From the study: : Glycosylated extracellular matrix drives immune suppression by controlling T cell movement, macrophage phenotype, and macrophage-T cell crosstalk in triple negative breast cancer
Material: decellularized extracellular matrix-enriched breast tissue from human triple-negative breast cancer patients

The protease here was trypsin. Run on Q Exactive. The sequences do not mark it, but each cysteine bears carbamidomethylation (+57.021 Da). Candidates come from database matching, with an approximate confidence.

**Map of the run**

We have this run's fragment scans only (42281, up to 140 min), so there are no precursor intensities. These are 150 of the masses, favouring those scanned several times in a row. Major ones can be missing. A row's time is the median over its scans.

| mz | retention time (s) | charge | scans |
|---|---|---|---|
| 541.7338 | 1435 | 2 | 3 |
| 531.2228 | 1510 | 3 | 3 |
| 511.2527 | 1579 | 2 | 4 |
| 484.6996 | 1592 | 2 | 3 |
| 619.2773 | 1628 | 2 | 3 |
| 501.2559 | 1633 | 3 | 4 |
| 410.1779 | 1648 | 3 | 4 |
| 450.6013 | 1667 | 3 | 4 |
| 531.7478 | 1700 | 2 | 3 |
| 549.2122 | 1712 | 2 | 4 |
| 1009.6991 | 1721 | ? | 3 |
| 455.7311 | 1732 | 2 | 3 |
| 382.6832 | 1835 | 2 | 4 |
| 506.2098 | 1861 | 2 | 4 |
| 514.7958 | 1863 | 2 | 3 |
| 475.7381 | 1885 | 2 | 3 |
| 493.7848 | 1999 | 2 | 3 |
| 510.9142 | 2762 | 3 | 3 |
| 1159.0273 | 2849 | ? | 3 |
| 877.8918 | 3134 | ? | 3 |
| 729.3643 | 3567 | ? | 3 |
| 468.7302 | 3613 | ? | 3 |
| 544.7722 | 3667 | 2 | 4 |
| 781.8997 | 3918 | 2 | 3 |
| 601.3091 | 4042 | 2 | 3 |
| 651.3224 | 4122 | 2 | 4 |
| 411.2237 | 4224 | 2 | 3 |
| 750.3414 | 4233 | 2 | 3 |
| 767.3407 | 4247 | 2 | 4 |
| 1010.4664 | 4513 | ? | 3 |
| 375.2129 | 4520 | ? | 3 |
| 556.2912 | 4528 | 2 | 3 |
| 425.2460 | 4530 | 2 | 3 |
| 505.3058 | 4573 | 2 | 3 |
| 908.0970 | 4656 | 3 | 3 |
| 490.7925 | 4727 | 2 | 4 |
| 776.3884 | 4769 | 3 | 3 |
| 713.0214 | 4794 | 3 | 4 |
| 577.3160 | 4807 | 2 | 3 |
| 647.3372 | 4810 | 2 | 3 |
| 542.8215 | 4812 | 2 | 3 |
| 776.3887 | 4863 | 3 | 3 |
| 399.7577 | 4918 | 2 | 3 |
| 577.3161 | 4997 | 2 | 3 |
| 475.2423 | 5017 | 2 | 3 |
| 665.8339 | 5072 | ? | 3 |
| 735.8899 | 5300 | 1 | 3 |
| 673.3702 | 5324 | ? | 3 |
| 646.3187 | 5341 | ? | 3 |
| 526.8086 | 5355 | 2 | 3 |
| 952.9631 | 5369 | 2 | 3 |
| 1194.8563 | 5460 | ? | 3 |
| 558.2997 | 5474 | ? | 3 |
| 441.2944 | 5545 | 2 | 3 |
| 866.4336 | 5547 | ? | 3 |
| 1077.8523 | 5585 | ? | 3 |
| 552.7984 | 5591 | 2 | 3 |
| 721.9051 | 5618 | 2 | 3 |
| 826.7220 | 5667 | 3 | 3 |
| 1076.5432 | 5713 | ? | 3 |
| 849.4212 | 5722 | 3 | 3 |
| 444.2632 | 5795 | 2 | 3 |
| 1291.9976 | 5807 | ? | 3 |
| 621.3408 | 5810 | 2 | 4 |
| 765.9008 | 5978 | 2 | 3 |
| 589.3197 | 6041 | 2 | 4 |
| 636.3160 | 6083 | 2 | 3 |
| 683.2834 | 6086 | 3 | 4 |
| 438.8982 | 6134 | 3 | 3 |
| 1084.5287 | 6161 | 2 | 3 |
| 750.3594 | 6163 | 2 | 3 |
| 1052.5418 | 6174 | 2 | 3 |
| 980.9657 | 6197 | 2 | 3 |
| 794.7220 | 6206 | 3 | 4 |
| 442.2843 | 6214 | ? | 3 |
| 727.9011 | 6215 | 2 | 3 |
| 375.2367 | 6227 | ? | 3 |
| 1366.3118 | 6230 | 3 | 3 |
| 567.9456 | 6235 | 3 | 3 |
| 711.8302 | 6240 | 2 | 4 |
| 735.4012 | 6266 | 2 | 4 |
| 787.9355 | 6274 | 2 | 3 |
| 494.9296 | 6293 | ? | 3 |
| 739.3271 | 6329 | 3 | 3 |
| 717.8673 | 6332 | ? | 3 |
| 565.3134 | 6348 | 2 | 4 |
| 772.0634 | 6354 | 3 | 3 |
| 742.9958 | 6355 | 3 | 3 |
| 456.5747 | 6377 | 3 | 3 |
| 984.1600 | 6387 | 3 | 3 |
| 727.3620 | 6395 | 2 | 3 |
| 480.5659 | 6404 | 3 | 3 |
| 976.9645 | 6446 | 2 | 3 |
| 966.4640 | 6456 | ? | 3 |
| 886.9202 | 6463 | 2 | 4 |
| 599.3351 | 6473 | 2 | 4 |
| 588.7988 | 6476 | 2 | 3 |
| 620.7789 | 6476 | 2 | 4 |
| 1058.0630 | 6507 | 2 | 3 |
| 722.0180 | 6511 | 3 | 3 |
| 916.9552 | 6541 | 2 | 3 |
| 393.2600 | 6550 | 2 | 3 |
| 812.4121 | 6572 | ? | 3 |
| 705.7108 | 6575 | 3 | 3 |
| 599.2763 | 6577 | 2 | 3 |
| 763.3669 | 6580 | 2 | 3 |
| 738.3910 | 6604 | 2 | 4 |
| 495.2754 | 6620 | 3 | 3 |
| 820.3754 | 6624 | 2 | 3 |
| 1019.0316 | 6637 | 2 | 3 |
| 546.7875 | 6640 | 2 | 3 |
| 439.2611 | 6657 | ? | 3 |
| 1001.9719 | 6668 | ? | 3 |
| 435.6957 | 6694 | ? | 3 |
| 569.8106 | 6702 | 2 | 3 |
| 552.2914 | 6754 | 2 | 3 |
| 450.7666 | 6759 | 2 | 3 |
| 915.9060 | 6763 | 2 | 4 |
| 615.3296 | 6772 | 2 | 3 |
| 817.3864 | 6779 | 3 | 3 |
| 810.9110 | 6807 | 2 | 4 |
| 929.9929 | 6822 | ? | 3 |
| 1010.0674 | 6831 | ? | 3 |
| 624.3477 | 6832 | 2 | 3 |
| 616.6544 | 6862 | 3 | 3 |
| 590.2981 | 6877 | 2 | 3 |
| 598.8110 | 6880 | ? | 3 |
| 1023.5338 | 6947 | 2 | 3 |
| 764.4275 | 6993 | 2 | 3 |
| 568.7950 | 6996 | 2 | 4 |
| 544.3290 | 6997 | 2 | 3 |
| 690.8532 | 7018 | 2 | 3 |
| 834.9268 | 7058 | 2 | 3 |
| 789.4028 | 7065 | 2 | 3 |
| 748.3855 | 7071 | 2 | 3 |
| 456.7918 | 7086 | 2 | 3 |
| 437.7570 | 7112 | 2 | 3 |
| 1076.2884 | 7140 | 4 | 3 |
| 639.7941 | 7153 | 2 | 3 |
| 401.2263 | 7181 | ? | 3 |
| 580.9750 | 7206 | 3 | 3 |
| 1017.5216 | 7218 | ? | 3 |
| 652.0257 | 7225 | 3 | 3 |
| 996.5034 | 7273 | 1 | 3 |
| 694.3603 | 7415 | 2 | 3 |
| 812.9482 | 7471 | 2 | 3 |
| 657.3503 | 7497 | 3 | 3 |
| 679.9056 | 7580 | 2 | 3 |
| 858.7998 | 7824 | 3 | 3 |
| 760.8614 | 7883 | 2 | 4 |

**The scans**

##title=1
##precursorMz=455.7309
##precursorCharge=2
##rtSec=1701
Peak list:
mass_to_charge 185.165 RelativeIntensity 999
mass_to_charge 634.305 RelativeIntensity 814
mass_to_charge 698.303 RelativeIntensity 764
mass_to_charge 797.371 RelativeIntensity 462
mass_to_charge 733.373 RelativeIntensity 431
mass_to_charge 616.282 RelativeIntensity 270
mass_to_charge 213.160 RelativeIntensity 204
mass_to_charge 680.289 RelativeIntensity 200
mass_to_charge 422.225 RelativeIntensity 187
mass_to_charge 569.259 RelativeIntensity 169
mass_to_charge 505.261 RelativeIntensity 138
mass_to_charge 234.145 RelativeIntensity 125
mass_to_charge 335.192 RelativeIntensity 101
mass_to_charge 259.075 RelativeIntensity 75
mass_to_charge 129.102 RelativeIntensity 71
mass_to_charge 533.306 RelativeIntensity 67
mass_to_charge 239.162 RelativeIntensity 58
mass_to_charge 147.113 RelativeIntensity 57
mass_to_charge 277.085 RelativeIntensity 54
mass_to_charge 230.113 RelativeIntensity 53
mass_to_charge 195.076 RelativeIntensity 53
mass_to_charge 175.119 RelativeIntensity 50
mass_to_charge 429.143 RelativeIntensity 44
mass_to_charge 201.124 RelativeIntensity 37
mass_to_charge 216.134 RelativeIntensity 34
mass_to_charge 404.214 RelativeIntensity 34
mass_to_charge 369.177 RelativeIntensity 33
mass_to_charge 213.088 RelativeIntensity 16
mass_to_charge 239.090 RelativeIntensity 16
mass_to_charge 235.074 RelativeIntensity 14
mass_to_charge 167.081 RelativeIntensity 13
Ranking:
1. IVEM(+15.99)STSK, probability 99%
Protein: Eukaryotic translation initiation factor 5A-1 (EIF5A, P63241) (or a close relative)
Peak labels: y1-18 129.10, y1 147.11, a2 185.17, b2 213.16, y2-18 216.13, y2 234.15, internal M(+15.99)S 235.07, internal EM(+15.99)-18 259.08, internal EM(+15.99) 277.09, y3 335.19, y4-18 404.21, y4 422.23, y5-64 505.26, y5 569.26, y6-64 634.31, y6-18 680.29, y6 698.30, y7-64 733.37, y7 797.37

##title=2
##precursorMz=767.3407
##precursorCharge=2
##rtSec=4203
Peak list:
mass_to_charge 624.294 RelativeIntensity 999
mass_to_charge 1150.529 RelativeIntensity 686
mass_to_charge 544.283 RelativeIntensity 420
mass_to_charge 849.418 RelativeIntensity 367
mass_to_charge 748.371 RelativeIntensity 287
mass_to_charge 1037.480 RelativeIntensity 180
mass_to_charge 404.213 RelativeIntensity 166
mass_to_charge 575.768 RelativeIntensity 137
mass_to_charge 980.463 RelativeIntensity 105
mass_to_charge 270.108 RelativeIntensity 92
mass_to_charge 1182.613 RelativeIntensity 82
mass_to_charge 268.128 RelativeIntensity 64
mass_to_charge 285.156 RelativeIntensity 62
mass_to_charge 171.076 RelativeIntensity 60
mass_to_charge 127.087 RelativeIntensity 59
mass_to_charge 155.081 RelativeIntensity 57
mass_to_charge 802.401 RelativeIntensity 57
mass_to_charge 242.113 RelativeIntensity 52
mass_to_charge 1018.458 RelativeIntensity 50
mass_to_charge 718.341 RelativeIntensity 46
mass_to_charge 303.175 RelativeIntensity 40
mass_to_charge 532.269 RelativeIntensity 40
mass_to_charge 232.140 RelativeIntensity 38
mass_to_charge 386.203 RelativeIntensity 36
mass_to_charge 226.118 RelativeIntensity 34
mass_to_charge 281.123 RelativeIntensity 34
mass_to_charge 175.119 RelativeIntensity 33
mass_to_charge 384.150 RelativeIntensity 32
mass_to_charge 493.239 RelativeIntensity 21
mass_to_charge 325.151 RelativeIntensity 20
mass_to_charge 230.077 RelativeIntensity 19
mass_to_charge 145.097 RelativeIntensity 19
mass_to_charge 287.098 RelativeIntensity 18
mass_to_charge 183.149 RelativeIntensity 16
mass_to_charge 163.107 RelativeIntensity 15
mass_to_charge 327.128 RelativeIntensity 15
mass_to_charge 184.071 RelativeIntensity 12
Ranking:
1. GDGGPP(+15.99)GMTGFP(+15.99)GAAGR, probability 75%
Protein: Collagen alpha-2(I) chain (COL1A2, P08123), if the peptide is right
Peak labels: internal GP-28 127.09, internal GP 155.08, internal P(+15.99)G 171.08, y1 175.12, b3 230.08, y2 232.14, internal P(+15.99)GA 242.11, internal GPP(+15.99) 268.13, b4 287.10, y3 303.18, internal GGPP(+15.99) 325.15, internal DGGP 327.13, b5 384.15, y6 544.28, y12(2+) 575.77, y13(2+) 624.29, y8 748.37, y9 849.42, y10 980.46, y11 1037.48, y12 1150.53

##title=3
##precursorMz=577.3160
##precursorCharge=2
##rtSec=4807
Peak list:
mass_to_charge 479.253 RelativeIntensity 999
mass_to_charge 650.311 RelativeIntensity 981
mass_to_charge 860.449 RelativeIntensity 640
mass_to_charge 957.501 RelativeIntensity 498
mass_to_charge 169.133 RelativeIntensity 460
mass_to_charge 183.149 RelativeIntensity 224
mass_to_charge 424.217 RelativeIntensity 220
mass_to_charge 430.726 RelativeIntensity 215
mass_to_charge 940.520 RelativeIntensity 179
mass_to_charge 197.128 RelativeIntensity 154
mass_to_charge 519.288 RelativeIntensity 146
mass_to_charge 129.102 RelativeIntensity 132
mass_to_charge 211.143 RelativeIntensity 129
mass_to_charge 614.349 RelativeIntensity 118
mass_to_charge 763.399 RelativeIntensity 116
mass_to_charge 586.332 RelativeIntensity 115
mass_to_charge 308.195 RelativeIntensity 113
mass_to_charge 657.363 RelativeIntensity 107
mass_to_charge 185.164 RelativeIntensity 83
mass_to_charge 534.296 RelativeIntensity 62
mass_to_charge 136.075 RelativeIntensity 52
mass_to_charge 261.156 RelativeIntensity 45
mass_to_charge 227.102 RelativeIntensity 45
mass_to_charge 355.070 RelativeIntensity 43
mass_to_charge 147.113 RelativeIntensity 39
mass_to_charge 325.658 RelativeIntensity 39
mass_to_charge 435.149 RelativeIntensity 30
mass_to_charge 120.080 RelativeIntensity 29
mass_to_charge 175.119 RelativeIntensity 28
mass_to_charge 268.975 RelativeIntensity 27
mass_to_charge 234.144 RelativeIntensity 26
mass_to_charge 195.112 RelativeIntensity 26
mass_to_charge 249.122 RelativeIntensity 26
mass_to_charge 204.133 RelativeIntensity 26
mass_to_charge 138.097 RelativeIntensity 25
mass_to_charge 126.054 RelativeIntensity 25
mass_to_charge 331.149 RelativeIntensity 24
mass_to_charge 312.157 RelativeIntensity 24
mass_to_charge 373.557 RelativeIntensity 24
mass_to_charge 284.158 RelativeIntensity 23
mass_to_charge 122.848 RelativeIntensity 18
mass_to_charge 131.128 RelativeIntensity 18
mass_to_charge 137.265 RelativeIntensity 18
Ranking:
1. PVPPLPEYGGK, probability 99%
Protein: ATP synthase peripheral stalk subunit b, mitochondrial (ATP5PB, P24539)
Peak labels: y1-18 129.10, Imm-Y 136.08, y1 147.11, a2 169.13, internal PL-28 183.15, internal PP 195.11, b2 197.13, y2 204.13, internal PL 211.14, internal PE 227.10, y3 261.16, internal PPL 308.20, y6(2+) 325.66, y4 424.22, y8(2+) 430.73, y9(2+) 479.25, y6 650.31, y7 763.40, y8 860.45, y9 957.50

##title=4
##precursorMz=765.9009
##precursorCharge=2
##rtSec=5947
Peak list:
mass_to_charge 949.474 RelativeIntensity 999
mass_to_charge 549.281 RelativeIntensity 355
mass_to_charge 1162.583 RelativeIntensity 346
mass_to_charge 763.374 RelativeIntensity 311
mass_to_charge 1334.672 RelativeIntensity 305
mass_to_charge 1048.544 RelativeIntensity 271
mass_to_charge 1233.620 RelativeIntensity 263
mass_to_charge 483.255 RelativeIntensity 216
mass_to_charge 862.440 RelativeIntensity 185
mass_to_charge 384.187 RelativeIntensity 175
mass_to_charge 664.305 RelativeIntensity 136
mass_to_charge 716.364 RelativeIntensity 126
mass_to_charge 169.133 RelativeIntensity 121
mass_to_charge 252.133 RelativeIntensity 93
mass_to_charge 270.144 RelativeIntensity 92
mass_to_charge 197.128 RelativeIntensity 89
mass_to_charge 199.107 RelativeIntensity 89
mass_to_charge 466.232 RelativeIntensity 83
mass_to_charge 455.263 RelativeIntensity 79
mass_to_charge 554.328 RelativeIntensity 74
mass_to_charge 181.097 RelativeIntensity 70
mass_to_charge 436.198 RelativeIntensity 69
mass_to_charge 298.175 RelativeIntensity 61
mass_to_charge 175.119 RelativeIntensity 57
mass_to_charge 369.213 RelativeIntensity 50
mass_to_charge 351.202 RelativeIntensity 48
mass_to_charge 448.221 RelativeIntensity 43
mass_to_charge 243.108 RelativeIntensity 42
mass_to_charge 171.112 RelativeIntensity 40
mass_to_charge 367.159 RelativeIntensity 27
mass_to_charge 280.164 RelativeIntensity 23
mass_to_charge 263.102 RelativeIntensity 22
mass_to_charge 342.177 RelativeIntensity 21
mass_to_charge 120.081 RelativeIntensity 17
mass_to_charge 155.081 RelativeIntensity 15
Ranking:
1. VPTANVSVVDLTCR, probability 99%
Protein: Glyceraldehyde-3-phosphate dehydrogenase (GAPDH, P04406)
Peak labels: a2 169.13, internal PT-28 171.11, y1 175.12, internal PT-18 181.10, b2 197.13, internal PT 199.11, internal PTA-18 252.13, internal PTA 270.14, b3-18 280.16, b3 298.18, b4-18 351.20, b4 369.21, internal PTAN 384.19, y3 436.20, a5 455.26, b5-17 466.23, b5 483.26, y4 549.28, y5 664.31, y13(2+) 716.36, y6 763.37, y7 862.44, y8 949.47, y9 1048.54, y10 1162.58, y11 1233.62, y12 1334.67

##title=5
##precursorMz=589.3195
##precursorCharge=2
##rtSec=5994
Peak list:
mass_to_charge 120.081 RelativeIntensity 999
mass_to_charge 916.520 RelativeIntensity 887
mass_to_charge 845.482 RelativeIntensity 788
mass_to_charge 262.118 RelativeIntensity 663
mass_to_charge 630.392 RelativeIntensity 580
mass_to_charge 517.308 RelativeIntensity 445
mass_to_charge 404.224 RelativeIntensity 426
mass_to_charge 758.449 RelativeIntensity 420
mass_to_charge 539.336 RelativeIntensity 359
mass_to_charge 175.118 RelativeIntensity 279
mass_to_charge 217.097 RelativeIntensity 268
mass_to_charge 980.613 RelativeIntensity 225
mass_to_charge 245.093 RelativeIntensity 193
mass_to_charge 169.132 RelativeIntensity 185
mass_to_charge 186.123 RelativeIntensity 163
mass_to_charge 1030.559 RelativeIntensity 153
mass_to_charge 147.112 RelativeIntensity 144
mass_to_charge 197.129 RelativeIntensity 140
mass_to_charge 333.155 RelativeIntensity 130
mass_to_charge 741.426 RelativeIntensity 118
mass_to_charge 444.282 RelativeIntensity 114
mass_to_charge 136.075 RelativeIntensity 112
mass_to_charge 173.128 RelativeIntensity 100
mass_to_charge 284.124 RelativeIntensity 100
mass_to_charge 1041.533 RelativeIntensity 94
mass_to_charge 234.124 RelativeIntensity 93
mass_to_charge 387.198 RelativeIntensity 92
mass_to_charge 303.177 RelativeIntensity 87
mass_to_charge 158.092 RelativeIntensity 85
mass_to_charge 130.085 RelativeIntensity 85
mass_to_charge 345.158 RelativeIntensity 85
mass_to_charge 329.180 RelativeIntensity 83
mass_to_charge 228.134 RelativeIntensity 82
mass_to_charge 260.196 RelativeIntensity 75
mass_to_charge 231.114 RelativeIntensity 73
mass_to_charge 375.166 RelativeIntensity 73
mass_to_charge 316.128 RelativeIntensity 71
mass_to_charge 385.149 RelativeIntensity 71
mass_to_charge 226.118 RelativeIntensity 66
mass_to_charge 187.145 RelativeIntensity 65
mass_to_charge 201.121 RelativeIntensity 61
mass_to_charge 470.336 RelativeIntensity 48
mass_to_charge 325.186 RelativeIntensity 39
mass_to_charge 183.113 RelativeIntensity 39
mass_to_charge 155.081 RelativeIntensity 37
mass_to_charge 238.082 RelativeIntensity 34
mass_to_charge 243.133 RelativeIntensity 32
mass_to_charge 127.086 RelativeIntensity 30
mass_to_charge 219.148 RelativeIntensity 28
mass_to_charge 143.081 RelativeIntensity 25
Ranking:
1. FNASQLITQR, probability 99%
Protein: Prohibitin-2 (PHB2, Q99623)
Peak labels: Imm-F 120.08, y1-17 158.09, y1 175.12, a2 234.12, b2-17 245.09, b2 262.12, y2 303.18, b3-17 316.13, internal SQL 329.18, b3 333.16, y3-17 387.20, y3 404.22, y4 517.31, y5 630.39, y6-17 741.43, y6 758.45, y7 845.48, y8 916.52, y9 1030.56

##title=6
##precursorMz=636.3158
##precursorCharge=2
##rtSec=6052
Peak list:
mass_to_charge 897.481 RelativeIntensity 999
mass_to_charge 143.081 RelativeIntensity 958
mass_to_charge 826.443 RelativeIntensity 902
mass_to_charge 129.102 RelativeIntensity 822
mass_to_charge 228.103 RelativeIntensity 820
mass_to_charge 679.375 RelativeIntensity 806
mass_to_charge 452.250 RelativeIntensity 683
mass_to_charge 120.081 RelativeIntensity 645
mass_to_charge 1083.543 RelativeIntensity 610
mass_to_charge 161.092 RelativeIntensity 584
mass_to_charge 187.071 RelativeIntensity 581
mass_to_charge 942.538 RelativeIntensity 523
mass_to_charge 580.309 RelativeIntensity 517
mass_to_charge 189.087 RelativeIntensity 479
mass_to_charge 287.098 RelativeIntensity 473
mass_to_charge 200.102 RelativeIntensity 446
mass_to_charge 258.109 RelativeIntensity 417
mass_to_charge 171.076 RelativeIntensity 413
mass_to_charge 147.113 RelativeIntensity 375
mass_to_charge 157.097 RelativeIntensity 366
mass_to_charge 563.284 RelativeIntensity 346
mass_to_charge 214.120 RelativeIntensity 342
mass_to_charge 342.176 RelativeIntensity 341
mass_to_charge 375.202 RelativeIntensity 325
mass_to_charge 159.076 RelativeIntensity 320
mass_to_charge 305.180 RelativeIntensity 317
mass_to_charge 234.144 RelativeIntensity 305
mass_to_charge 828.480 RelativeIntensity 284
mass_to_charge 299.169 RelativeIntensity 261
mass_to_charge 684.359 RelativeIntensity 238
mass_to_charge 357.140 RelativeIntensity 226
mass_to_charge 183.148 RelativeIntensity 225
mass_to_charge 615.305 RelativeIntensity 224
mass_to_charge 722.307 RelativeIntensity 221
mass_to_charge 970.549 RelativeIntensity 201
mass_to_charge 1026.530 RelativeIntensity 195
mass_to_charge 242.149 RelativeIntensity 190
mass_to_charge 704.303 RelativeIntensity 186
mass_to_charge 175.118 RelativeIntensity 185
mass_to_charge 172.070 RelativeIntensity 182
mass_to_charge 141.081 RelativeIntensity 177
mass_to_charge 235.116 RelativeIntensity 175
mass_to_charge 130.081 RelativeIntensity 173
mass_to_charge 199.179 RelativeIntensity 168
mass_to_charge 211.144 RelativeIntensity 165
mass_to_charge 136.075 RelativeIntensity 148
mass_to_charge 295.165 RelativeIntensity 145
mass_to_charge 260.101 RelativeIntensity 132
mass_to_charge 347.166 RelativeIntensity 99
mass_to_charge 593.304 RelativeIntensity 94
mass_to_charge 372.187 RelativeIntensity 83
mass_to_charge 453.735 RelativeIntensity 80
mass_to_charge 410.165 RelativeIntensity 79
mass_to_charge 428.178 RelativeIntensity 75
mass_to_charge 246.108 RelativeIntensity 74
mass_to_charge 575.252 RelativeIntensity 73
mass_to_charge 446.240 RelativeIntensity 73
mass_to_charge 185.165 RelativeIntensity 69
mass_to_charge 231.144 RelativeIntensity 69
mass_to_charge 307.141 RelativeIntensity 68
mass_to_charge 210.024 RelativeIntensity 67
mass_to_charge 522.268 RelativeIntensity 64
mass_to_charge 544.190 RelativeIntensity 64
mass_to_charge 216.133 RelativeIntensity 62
Ranking:
1. STGEAFVQFASK, probability 99%
Protein: Heterogeneous nuclear ribonucleoprotein H3 (HNRNPH3, P31942)
Peak labels: Imm-F 120.08, y1-18 129.10, y1 147.11, internal TG 159.08, a2 161.09, b2-18 171.08, internal GE 187.07, b2 189.09, y2-18 216.13, y2 234.14, b3 246.11, internal GEA 258.11, y3 305.18, b4-18 357.14, internal FVQ 375.20, b5-18 428.18, internal AFVQ 446.24, y4 452.25, internal FVQF 522.27, y5-17 563.28, y5 580.31, y6 679.38, y7 826.44, y8 897.48, y9 1026.53, y10 1083.54

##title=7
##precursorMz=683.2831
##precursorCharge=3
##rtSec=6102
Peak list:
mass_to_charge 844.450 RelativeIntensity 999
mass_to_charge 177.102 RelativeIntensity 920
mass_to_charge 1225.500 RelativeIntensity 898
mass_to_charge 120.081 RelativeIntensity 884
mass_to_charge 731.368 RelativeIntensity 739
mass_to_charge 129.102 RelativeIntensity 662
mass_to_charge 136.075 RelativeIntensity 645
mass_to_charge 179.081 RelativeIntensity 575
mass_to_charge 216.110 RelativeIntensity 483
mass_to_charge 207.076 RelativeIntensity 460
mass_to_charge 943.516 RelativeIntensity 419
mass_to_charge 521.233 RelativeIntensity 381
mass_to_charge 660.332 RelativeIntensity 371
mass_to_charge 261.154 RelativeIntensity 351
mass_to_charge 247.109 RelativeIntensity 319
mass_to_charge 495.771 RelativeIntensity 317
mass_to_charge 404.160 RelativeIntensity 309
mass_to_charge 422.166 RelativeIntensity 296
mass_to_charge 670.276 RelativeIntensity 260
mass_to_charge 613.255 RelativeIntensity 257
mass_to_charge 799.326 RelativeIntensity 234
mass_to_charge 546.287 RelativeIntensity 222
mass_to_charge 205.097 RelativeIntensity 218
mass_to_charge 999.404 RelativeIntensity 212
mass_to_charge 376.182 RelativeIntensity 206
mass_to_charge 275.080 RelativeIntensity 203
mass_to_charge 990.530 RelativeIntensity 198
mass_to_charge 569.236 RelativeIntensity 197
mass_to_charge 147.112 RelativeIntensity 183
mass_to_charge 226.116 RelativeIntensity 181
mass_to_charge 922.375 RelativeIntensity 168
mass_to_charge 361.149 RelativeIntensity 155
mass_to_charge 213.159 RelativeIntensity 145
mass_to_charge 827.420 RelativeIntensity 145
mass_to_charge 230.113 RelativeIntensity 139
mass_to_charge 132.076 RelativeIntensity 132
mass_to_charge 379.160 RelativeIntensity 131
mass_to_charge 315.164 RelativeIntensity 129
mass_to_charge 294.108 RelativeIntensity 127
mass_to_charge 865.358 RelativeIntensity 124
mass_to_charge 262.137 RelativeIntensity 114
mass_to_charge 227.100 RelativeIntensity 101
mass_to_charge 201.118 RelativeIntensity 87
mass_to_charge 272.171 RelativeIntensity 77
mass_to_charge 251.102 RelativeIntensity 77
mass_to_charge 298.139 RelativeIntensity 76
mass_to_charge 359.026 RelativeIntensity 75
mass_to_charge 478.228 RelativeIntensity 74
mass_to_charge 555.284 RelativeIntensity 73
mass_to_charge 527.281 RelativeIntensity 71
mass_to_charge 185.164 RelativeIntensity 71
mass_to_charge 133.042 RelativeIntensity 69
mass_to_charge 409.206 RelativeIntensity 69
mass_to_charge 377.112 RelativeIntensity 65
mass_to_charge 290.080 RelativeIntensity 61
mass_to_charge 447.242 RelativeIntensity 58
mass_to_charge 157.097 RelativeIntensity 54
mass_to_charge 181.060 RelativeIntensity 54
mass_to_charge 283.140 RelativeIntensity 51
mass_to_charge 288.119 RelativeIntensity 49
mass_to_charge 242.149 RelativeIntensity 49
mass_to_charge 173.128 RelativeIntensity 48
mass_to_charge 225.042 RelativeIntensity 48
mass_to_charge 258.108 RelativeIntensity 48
Ranking:
1. GFNCESKPEAEETCFDK, probability 99%
Protein: Fibronectin (FN1, P02751)
Peak labels: Imm-F 120.08, y1-18 129.10, Imm-C(cam) 133.04, y1 147.11, a2 177.10, b2 205.10, y2 262.14, internal PEA 298.14, internal CES 377.11, y3 409.21, y4 569.24, y10(2+) 613.26, y5 670.28, y6 799.33, y14(2+) 865.36, y15(2+) 922.38, y8 999.40, y10 1225.50

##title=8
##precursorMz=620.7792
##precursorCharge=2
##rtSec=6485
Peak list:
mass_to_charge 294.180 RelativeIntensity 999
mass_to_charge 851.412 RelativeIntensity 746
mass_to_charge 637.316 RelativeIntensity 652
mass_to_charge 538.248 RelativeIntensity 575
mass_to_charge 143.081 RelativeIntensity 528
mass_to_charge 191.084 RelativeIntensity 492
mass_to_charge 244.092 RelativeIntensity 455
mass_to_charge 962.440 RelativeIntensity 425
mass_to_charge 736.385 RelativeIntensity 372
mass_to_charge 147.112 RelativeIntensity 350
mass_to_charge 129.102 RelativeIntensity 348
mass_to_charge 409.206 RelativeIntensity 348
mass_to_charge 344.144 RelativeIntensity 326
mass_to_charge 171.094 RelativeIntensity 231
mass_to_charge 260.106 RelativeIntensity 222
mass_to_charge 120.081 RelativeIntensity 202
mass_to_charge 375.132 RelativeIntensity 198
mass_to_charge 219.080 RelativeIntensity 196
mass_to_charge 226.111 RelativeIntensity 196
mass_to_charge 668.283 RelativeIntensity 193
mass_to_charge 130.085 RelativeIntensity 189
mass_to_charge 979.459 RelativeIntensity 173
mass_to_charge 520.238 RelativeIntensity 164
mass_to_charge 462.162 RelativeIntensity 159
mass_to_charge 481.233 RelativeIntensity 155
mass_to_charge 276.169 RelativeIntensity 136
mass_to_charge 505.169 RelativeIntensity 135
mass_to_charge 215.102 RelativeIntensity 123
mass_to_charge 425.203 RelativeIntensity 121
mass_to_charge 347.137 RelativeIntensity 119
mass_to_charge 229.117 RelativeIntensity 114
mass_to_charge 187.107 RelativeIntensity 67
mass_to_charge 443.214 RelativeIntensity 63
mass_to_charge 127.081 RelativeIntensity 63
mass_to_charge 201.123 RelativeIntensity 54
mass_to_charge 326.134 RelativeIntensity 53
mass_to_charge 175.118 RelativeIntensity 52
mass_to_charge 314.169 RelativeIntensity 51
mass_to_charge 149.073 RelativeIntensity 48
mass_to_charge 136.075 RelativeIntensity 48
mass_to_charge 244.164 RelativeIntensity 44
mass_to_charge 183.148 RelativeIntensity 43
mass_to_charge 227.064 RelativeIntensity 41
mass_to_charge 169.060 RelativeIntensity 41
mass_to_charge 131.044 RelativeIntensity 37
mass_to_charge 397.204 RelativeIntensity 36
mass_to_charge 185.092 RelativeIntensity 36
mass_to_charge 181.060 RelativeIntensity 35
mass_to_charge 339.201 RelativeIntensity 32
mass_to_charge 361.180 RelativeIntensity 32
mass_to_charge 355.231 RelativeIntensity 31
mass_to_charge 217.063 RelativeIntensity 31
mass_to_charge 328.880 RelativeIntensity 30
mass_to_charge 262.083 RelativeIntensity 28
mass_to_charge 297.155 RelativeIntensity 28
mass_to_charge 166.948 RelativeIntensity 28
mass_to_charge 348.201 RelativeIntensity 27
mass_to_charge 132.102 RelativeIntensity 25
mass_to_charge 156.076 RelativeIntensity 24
Ranking:
1. NM(+15.99)QDVVEDFK, probability 99%
Protein: Keratin, type II cytoskeletal 75 (KRT75, O95678) (or a close relative), a common contaminant
Peak labels: Imm-F 120.08, y1-18 129.10, y1-17 130.09, y1 147.11, internal DV-28 187.11, internal VE-28 201.12, internal DV 215.10, internal VE 229.12, internal QD 244.09, b2 262.08, y2-18 276.17, y2 294.18, internal DVV 314.17, internal VED-18 326.13, internal VED 344.14, y3 409.21, internal DVVE 443.21, y8-18(2+) 481.23, b4 505.17, y4-18 520.24, y4 538.25, y5 637.32, y6 736.39, y7 851.41, y8-17 962.44, y8 979.46

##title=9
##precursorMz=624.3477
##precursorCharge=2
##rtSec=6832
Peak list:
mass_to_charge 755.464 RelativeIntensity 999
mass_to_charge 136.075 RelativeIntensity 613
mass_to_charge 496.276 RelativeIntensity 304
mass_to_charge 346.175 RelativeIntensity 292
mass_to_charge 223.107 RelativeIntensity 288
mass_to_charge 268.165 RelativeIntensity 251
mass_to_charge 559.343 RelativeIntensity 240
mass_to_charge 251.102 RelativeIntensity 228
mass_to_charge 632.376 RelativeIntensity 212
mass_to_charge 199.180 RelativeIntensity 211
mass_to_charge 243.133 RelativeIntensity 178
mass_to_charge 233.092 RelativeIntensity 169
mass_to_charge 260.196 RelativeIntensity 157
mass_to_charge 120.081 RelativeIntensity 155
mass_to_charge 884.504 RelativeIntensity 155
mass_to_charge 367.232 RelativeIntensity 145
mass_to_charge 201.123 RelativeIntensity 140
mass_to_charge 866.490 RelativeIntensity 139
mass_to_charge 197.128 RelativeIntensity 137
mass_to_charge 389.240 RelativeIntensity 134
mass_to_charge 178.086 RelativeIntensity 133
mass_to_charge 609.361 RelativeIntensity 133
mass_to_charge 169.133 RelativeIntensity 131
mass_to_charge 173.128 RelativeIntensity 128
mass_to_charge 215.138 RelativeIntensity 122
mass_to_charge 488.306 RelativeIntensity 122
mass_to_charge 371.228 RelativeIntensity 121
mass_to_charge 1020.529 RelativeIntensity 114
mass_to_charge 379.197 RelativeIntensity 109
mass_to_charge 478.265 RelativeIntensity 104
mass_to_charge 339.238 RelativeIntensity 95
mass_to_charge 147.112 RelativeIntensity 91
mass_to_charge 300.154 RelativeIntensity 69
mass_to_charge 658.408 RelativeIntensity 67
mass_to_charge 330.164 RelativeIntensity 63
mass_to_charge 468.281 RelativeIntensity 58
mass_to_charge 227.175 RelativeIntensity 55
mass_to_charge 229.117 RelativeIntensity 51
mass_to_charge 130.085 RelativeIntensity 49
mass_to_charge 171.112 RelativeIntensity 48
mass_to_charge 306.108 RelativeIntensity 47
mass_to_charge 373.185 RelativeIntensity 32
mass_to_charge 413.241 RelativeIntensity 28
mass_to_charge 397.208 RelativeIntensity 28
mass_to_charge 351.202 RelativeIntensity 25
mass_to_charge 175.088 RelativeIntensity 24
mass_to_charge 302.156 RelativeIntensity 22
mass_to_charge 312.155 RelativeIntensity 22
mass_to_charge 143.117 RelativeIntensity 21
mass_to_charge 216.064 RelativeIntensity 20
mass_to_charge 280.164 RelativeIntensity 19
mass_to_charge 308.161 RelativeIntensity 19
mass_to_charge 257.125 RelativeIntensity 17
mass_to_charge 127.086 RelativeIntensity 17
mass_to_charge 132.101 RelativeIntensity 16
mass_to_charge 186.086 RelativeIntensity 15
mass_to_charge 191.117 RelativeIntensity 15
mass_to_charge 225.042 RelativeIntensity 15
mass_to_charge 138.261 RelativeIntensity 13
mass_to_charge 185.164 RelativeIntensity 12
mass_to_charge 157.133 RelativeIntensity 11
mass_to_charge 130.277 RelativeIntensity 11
Ranking:
1. YSLEPVAVELK, probability 99%
Protein: Phosphoglycerate kinase 1 (PGK1, P00558)
Peak labels: y1-17 130.09, Imm-Y 136.08, internal VA-28 143.12, y1 147.11, internal PV-28 169.13, internal VA 171.11, internal SL-28 173.13, internal PV 197.13, internal SL 201.12, internal LE-28 215.14, a2 223.11, internal VE 229.12, b2-18 233.09, internal LE 243.13, b2 251.10, y2 260.20, internal PVA 268.17, internal AVE 300.15, internal SLE-18 312.16, internal SLE 330.16, b3-18 346.18, internal PVAV 367.23, y3-18 371.23, y3 389.24, internal EPVA 397.21, internal AVEL 413.24, y4 488.31, internal PVAVE 496.28, y5 559.34, internal PVAVEL 609.36, y6 658.41, y7 755.46, y8-18 866.49, y8 884.50

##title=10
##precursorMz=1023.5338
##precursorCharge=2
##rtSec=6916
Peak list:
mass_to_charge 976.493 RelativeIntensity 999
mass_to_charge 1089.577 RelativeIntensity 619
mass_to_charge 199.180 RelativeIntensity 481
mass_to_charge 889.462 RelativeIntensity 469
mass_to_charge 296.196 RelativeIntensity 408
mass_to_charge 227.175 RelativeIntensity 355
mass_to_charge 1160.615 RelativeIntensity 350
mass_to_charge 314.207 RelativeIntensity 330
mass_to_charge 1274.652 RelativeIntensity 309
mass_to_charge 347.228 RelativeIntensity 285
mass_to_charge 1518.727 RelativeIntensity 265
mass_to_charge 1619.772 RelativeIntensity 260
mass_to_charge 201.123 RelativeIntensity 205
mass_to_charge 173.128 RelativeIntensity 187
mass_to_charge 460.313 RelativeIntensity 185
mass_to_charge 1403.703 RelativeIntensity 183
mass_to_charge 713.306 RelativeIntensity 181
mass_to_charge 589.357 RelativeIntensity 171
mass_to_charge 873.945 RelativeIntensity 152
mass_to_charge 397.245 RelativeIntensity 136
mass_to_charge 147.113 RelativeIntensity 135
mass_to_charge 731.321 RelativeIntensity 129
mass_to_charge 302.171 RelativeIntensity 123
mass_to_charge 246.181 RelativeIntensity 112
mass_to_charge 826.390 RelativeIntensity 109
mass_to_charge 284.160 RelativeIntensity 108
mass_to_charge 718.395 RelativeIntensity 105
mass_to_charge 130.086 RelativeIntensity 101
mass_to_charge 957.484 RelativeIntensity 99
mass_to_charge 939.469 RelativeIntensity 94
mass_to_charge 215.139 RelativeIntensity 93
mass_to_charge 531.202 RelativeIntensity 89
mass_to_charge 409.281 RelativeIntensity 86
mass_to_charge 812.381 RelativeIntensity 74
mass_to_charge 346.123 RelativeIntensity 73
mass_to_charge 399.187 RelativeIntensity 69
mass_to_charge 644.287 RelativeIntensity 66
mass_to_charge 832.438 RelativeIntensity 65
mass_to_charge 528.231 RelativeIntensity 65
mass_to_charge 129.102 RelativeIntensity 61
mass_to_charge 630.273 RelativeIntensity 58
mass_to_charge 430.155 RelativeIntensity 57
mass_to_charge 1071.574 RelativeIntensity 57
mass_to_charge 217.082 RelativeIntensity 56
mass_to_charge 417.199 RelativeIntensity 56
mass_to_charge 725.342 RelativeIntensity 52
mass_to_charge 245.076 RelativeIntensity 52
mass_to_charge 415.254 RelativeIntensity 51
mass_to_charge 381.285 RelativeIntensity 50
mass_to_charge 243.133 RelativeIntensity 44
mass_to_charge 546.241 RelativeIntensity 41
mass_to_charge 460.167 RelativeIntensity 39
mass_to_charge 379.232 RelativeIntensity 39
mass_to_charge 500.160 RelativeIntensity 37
Ranking:
1. LISLTDENALSGNEELTVK, probability 99%
Protein: Endoplasmin (HSP90B1, P14625)
Peak labels: y1-18 129.10, y1-17 130.09, y1 147.11, internal IS-28 173.13, a2 199.18, internal IS 201.12, internal LT 215.14, internal TD 217.08, b2 227.18, internal EL 243.13, internal DE 245.08, y2 246.18, internal SLT-18 284.16, b3-18 296.20, internal SLT 302.17, b3 314.21, internal TDE 346.12, y3 347.23, b4-18 409.28, internal ISLT 415.25, internal SLTD 417.20, internal DENA 430.16, internal TDEN 460.17, y4 460.31, y5 589.36, y6 718.40, y7 832.44, y8 889.46, b9-18 939.47, b9 957.48, y9 976.49, y10-18 1071.57, y10 1089.58, y11 1160.62, y12 1274.65, y13 1403.70, y14 1518.73, y15 1619.77

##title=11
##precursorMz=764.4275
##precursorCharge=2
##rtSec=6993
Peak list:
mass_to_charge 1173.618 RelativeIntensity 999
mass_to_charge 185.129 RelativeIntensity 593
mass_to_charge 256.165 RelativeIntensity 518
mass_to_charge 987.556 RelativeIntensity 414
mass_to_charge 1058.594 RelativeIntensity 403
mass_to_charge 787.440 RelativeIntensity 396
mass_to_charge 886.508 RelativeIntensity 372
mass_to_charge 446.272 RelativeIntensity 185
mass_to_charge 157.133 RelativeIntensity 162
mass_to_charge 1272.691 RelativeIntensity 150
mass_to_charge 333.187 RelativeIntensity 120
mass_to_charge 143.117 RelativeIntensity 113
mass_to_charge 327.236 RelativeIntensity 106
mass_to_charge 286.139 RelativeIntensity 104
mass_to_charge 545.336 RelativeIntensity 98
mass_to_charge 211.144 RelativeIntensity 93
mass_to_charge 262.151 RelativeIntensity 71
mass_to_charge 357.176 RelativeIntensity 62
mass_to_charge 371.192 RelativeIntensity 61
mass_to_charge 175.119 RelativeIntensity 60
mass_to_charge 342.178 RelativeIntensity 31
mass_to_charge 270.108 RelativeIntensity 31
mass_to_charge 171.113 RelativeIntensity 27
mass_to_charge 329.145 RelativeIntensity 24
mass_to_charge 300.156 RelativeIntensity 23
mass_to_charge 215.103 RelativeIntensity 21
Ranking:
1. LAAVDATVNQVLASR, probability 99%
Protein: Protein disulfide-isomerase A6 (PDIA6, Q15084)
Peak labels: internal AV-28 143.12, a2 157.13, internal AV 171.11, y1 175.12, b2 185.13, internal VD 215.10, b3 256.17, y2 262.15, internal AVD 286.14, y3 333.19, internal VNQ 342.18, internal AAVD 357.18, y4 446.27, y5 545.34, y7 787.44, y8 886.51, y9 987.56, y10 1058.59, y11 1173.62, y12 1272.69

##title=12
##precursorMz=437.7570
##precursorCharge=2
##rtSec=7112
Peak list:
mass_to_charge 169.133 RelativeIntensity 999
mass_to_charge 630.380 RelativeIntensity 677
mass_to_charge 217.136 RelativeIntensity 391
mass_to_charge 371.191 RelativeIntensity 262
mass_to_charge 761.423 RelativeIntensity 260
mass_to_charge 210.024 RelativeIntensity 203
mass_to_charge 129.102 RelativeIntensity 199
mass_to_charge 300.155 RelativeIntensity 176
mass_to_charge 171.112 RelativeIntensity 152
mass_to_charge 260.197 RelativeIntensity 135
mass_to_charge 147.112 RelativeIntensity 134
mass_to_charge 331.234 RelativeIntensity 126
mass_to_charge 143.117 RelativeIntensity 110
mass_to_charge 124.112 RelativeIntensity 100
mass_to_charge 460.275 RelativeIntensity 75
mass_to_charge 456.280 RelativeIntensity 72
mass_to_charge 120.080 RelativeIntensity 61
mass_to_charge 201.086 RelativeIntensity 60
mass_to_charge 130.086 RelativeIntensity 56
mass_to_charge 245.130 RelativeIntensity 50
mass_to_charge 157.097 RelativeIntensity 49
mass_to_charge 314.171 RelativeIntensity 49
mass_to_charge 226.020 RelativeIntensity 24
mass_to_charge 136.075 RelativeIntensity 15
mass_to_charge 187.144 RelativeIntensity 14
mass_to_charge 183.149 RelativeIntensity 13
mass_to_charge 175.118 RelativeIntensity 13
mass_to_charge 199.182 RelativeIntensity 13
Ranking:
1. LMGLEALK, probability 99%
Protein: T-complex protein 1 subunit epsilon (CCT5, P48643)
Peak labels: y1-18 129.10, y1-17 130.09, internal GL-28 143.12, y1 147.11, internal GL 171.11, internal EA 201.09, a2 217.14, b2 245.13, y2 260.20, internal GLE 300.16, internal LEA 314.17, y3 331.23, internal GLEA 371.19, y4 460.28, y6 630.38, y7 761.42

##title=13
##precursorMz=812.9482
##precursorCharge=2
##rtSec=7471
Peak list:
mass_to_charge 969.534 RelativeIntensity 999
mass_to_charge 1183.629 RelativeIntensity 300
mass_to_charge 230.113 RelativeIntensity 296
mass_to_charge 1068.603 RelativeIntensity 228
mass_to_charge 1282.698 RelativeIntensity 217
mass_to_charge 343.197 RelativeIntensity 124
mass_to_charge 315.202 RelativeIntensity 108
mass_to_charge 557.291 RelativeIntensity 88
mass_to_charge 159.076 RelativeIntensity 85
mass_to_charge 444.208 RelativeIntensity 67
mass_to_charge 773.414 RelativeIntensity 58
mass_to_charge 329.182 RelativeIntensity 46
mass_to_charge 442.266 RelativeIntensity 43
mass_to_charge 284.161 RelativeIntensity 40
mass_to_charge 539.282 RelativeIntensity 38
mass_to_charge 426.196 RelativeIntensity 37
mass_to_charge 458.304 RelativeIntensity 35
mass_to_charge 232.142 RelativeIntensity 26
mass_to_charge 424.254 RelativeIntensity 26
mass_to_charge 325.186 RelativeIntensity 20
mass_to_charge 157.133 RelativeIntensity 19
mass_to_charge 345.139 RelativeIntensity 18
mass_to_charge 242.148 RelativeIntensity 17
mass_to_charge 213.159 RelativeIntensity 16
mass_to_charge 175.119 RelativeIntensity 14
Ranking:
1. TGAIVDVPVGEELLGR, probability 99%
Protein: ATP synthase F(1) complex subunit alpha, mitochondrial (ATP5F1A, P25705)
Peak labels: b2 159.08, y1 175.12, internal IV 213.16, b3 230.11, y2 232.14, internal GAI 242.15, a4 315.20, b4-18 325.19, b4 343.20, b5-18 424.25, b5 442.27, y4 458.30, b6-18 539.28, b6 557.29, y7 773.41, y9 969.53, y10 1068.60, y11 1183.63, y12 1282.70

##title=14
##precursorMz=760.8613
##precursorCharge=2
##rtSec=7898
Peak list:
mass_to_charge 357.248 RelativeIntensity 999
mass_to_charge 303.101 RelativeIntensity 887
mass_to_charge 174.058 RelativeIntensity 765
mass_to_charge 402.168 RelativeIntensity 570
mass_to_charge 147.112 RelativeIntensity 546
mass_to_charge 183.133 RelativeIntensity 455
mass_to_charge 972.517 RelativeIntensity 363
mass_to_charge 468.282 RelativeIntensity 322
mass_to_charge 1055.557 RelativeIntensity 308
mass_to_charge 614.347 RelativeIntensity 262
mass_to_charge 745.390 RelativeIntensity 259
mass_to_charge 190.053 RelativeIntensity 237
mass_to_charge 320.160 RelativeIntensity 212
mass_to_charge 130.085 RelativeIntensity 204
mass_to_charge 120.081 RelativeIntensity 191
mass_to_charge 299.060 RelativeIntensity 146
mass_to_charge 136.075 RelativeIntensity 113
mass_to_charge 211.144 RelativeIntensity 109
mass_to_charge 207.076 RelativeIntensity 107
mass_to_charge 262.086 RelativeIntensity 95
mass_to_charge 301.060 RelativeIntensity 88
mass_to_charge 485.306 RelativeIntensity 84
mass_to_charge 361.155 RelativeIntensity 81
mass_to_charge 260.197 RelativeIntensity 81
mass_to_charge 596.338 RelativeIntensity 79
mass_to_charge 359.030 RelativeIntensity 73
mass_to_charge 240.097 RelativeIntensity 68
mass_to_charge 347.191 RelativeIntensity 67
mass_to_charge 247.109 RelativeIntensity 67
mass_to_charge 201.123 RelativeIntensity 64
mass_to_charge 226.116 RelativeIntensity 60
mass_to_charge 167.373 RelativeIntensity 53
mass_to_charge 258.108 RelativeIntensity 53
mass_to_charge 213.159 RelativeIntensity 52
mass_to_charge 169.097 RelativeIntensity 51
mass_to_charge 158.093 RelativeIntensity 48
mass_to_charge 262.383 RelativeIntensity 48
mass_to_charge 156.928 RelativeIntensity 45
Ranking:
1. (+42.01)-MEVM(+15.99)NLMEQPIK, probability 99%
Protein: Junction plakoglobin (JUP, P14923)
Peak labels: y1-17 130.09, y1 147.11, b1 174.06, internal PI 211.14, internal QP 226.12, internal EQ-18 240.10, internal VM(+15.99) 247.11, internal EQ 258.11, y2 260.20, internal M(+15.99)N 262.09, b2 303.10, y3 357.25, internal VM(+15.99)N 361.16, b3 402.17, y4-17 468.28, y4 485.31, y5-18 596.34, y5 614.35, y6 745.39, y8 972.52, y9-64 1055.56

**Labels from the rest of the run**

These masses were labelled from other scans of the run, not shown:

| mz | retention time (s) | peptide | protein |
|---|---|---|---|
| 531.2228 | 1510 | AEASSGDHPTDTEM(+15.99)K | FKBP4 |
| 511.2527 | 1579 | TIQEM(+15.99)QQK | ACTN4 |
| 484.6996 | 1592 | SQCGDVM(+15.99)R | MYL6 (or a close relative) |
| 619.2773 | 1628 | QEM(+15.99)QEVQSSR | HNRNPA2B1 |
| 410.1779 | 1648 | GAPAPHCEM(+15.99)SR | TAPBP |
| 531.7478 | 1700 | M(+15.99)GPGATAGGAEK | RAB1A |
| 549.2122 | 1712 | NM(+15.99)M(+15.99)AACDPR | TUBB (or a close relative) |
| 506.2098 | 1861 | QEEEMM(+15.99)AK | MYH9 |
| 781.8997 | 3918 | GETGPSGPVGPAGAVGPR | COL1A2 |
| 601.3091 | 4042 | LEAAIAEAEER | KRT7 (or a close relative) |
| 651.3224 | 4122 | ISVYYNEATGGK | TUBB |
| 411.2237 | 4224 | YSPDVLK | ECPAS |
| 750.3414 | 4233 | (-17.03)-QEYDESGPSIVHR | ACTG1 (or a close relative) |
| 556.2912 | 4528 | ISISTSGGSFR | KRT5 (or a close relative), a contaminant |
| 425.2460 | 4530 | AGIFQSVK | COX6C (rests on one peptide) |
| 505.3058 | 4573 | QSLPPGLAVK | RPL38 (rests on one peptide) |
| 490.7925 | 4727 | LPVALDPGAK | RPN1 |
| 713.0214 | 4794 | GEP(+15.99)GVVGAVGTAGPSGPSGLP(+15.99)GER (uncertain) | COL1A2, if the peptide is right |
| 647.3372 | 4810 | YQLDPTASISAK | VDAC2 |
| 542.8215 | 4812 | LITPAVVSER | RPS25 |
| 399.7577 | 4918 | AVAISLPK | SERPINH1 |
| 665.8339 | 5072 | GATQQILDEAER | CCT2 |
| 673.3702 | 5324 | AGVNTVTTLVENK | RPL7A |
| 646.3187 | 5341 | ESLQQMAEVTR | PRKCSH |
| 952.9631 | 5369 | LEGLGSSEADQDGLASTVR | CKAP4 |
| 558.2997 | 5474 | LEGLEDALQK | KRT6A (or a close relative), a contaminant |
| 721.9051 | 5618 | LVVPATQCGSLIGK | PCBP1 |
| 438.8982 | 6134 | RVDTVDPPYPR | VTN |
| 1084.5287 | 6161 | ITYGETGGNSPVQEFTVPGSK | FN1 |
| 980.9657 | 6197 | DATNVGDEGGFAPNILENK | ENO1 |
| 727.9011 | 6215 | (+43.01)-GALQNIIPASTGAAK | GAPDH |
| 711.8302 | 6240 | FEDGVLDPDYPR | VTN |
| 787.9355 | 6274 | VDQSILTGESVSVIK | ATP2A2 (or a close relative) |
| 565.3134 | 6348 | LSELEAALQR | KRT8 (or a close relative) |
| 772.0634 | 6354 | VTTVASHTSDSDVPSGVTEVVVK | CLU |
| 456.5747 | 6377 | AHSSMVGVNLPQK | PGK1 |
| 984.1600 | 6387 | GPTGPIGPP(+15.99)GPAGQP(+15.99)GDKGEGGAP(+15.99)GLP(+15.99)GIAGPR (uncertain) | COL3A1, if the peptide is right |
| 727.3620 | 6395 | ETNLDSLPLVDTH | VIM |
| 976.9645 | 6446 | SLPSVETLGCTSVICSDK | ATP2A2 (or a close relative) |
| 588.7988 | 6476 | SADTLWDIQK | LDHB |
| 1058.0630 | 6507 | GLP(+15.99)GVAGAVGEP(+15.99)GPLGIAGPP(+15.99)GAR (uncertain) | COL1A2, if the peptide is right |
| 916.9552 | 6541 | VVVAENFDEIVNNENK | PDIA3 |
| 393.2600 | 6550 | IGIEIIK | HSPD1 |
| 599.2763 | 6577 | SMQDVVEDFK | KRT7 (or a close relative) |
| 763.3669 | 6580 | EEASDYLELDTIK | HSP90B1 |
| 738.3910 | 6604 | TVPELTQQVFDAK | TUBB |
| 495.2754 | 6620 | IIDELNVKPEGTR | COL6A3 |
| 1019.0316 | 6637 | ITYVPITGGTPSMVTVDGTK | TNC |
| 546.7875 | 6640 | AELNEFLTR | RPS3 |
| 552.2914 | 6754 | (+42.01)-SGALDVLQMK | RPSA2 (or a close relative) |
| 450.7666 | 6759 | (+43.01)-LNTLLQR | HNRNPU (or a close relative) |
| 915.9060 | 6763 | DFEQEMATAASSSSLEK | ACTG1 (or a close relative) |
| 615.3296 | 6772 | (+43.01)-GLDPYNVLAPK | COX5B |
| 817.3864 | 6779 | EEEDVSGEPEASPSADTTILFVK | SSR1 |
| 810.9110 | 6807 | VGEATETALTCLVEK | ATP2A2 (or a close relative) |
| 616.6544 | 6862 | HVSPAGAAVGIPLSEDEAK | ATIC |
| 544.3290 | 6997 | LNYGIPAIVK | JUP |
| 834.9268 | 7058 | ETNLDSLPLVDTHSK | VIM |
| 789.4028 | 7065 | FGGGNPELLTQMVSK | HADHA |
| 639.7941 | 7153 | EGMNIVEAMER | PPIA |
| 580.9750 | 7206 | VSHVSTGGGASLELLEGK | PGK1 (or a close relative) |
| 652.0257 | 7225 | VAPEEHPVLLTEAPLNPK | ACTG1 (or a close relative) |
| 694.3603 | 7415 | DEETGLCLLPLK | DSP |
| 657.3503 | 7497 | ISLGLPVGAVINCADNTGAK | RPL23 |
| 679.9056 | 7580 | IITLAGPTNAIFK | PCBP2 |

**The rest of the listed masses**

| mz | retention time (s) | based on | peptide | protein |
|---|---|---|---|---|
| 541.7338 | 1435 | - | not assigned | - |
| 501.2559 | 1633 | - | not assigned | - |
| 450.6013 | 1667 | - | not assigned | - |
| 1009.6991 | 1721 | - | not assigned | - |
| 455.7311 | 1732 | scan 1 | IVEM(+15.99)STSK | EIF5A (or a close relative) |
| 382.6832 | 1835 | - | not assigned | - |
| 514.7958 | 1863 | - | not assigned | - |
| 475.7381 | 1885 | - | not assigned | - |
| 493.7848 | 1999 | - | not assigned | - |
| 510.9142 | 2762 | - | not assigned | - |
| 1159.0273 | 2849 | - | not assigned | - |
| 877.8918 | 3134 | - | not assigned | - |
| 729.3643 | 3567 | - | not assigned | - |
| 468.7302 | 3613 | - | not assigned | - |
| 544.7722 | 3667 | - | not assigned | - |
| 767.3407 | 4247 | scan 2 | GDGGPP(+15.99)GMTGFP(+15.99)GAAGR (uncertain) | COL1A2, if the peptide is right |
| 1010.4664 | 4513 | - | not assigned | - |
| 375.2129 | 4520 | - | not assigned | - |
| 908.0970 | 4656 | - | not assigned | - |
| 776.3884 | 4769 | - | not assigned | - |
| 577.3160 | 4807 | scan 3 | PVPPLPEYGGK | ATP5PB |
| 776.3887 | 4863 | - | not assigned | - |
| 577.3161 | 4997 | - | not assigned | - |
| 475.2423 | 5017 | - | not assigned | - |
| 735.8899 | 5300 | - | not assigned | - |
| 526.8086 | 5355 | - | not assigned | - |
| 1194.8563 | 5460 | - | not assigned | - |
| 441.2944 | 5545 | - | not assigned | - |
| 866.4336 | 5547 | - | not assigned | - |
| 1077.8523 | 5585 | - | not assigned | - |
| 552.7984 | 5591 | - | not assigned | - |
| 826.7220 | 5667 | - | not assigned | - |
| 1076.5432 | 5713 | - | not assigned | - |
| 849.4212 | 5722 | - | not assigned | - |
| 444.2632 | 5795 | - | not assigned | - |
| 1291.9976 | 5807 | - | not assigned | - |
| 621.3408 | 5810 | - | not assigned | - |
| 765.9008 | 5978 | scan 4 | VPTANVSVVDLTCR | GAPDH |
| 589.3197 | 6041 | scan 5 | FNASQLITQR | PHB2 |
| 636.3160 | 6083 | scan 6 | STGEAFVQFASK | HNRNPH3 |
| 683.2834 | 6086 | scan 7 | GFNCESKPEAEETCFDK | FN1 |
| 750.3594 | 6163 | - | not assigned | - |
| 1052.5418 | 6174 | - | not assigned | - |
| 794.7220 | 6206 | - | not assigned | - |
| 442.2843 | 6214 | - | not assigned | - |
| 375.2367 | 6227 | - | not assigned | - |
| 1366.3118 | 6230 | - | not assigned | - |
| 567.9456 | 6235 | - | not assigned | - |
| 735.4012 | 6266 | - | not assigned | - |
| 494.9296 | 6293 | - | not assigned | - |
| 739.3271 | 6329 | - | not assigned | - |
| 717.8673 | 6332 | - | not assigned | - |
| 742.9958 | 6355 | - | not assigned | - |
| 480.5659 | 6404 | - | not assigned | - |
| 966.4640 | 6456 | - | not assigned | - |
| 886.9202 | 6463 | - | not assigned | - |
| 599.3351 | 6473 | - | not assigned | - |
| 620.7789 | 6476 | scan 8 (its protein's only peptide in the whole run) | NM(+15.99)QDVVEDFK | KRT75 (or a close relative), a contaminant (rests on one peptide) |
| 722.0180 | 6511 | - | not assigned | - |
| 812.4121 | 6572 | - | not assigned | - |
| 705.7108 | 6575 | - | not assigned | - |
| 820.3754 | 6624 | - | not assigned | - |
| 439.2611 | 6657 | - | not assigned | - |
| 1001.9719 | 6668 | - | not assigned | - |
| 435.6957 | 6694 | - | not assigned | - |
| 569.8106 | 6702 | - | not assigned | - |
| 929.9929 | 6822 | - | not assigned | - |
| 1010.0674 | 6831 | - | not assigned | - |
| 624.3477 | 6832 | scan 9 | YSLEPVAVELK | PGK1 |
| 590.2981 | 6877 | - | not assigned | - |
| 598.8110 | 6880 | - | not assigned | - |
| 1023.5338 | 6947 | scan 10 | LISLTDENALSGNEELTVK | HSP90B1 |
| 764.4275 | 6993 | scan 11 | LAAVDATVNQVLASR | PDIA6 |
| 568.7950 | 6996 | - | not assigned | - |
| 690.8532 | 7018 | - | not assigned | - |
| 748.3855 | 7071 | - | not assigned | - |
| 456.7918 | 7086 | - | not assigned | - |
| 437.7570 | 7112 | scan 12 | LMGLEALK | CCT5 |
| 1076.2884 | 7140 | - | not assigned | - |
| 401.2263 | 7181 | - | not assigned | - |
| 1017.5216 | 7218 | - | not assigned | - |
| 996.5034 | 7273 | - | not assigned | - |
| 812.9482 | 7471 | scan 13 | TGAIVDVPVGEELLGR | ATP5F1A |
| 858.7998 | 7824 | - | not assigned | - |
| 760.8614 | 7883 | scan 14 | (+42.01)-MEVM(+15.99)NLMEQPIK | JUP |

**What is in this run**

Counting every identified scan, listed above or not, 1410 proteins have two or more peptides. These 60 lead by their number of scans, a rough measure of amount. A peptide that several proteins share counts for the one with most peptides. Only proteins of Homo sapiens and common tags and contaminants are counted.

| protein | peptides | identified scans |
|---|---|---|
| Keratin, type II cytoskeletal 5 (KRT5, P13647), a common contaminant | 33 | 185 |
| Desmoplakin (DSP, P15924) | 85 | 152 |
| Myosin-9 (MYH9, P35579) | 65 | 144 |
| Actin, cytoplasmic 2 (ACTG1, P63261) | 26 | 139 |
| Collagen alpha-1(I) chain (COL1A1, P02452) | 33 | 119 |
| Collagen alpha-3(VI) chain (COL6A3, P12111) | 51 | 109 |
| Serine protease 1 (PRSS1, P00760, Bos taurus), a common contaminant | 20 | 105 |
| Vimentin (VIM, P08670) | 30 | 104 |
| Elongation factor 1-alpha 1 (EEF1A1, P68104) (or a close relative) | 18 | 94 |
| Tubulin beta chain (TUBB, P07437) | 20 | 88 |
| Albumin (ALB, P02768) | 29 | 81 |
| Collagen alpha-2(I) chain (COL1A2, P08123) | 31 | 79 |
| Keratin, type I cytoskeletal 17 (KRT17, Q04695), a common contaminant | 18 | 79 |
| Keratin, type I cytoskeletal 19 (KRT19, P08727) | 21 | 77 |
| DNA-dependent protein kinase catalytic subunit (PRKDC, P78527) | 52 | 75 |
| Fibronectin (FN1, P02751) | 34 | 71 |
| Heat shock protein HSP 90-beta (HSP90AB1, P08238) | 24 | 71 |
| Plectin (PLEC, Q15149) | 63 | 67 |
| Keratin, type I cytoskeletal 16 (KRT16, P08779), a common contaminant | 18 | 66 |
| ATP synthase F(1) complex subunit alpha, mitochondrial (ATP5F1A, P25705) | 12 | 66 |
| Prelamin-A/C (LMNA, P02545) | 27 | 62 |
| Tenascin (TNC, P24821) | 32 | 60 |
| Collagen alpha-1(III) chain (COL3A1, P02461) | 28 | 60 |
| Glyceraldehyde-3-phosphate dehydrogenase (GAPDH, P04406) | 19 | 60 |
| Filamin-A (FLNA, P21333) | 40 | 57 |
| 60 kDa heat shock protein, mitochondrial (HSPD1, P10809) | 20 | 57 |
| Heat shock cognate 71 kDa protein (HSPA8, P11142) | 22 | 54 |
| Pyruvate kinase PKM (PKM, P14618) | 18 | 53 |
| Lamin-B1 (LMNB1, P20700) | 22 | 52 |
| Endoplasmin (HSP90B1, P14625) | 15 | 44 |
| Histone H4 (H4C1, P62805) | 8 | 44 |
| Filamin-B (FLNB, O75369) | 32 | 43 |
| Junction plakoglobin (JUP, P14923) | 19 | 43 |
| Endoplasmic reticulum chaperone BiP (HSPA5, P11021) | 16 | 43 |
| Cytoskeleton-associated protein 4 (CKAP4, Q07065) | 18 | 42 |
| Elongation factor 2 (EEF2, P13639) | 22 | 41 |
| Non-selective voltage-gated ion channel VDAC1 (VDAC1, P21796) | 10 | 41 |
| Histone H2B type 1-L (H2BC13, Q99880) (or a close relative) | 4 | 39 |
| Sarcoplasmic/endoplasmic reticulum calcium ATPase 2 (ATP2A2, P16615) | 17 | 38 |
| Tubulin alpha-1B chain (TUBA1B, P68363) (or a close relative) | 14 | 38 |
| Sodium/potassium-transporting ATPase subunit alpha-1 (ATP1A1, P05023) | 20 | 37 |
| Talin-1 (TLN1, Q9Y490) | 28 | 36 |
| Keratin, type II cytoskeletal 7 (KRT7, P08729) | 17 | 36 |
| 4-trimethylaminobutyraldehyde dehydrogenase (ALDH9A1, P49189) | 16 | 36 |
| Keratin, type II cytoskeletal 79 (KRT79, Q5XKE5), a common contaminant | 15 | 35 |
| Vitamin D-binding protein (GC, P02774) | 14 | 35 |
| Keratin, type II cytoskeletal 8 (KRT8, P05787) | 16 | 34 |
| Heterogeneous nuclear ribonucleoprotein M (HNRNPM, P52272) | 19 | 33 |
| Histone H2A type 1-B/E (H2AC4, P04908) (or a close relative) | 3 | 33 |
| Dolichyl-diphosphooligosaccharide--protein glycosyltransferase subunit 1 (RPN1, P04843) | 15 | 32 |
| Heterogeneous nuclear ribonucleoprotein U (HNRNPU, Q00839) | 15 | 31 |
| Stress-70 protein, mitochondrial (HSPA9, P38646) | 15 | 31 |
| Core histone macro-H2A.1 (MACROH2A1, O75367) | 14 | 31 |
| Prolargin (PRELP, P51888) | 7 | 31 |
| Leucine-rich PPR motif-containing protein, mitochondrial (LRPPRC, P42704) | 22 | 30 |
| Alpha-enolase (ENO1, P06733) | 11 | 30 |
| Histone H3.1 (H3C1, P68431) (or a close relative) | 5 | 30 |
| Nuclear mitotic apparatus protein 1 (NUMA1, Q14980) | 25 | 28 |
| Multifunctional protein CAD (CAD, P27708) | 21 | 28 |
| Laminin subunit gamma-1 (LAMC1, P11047) | 18 | 28 |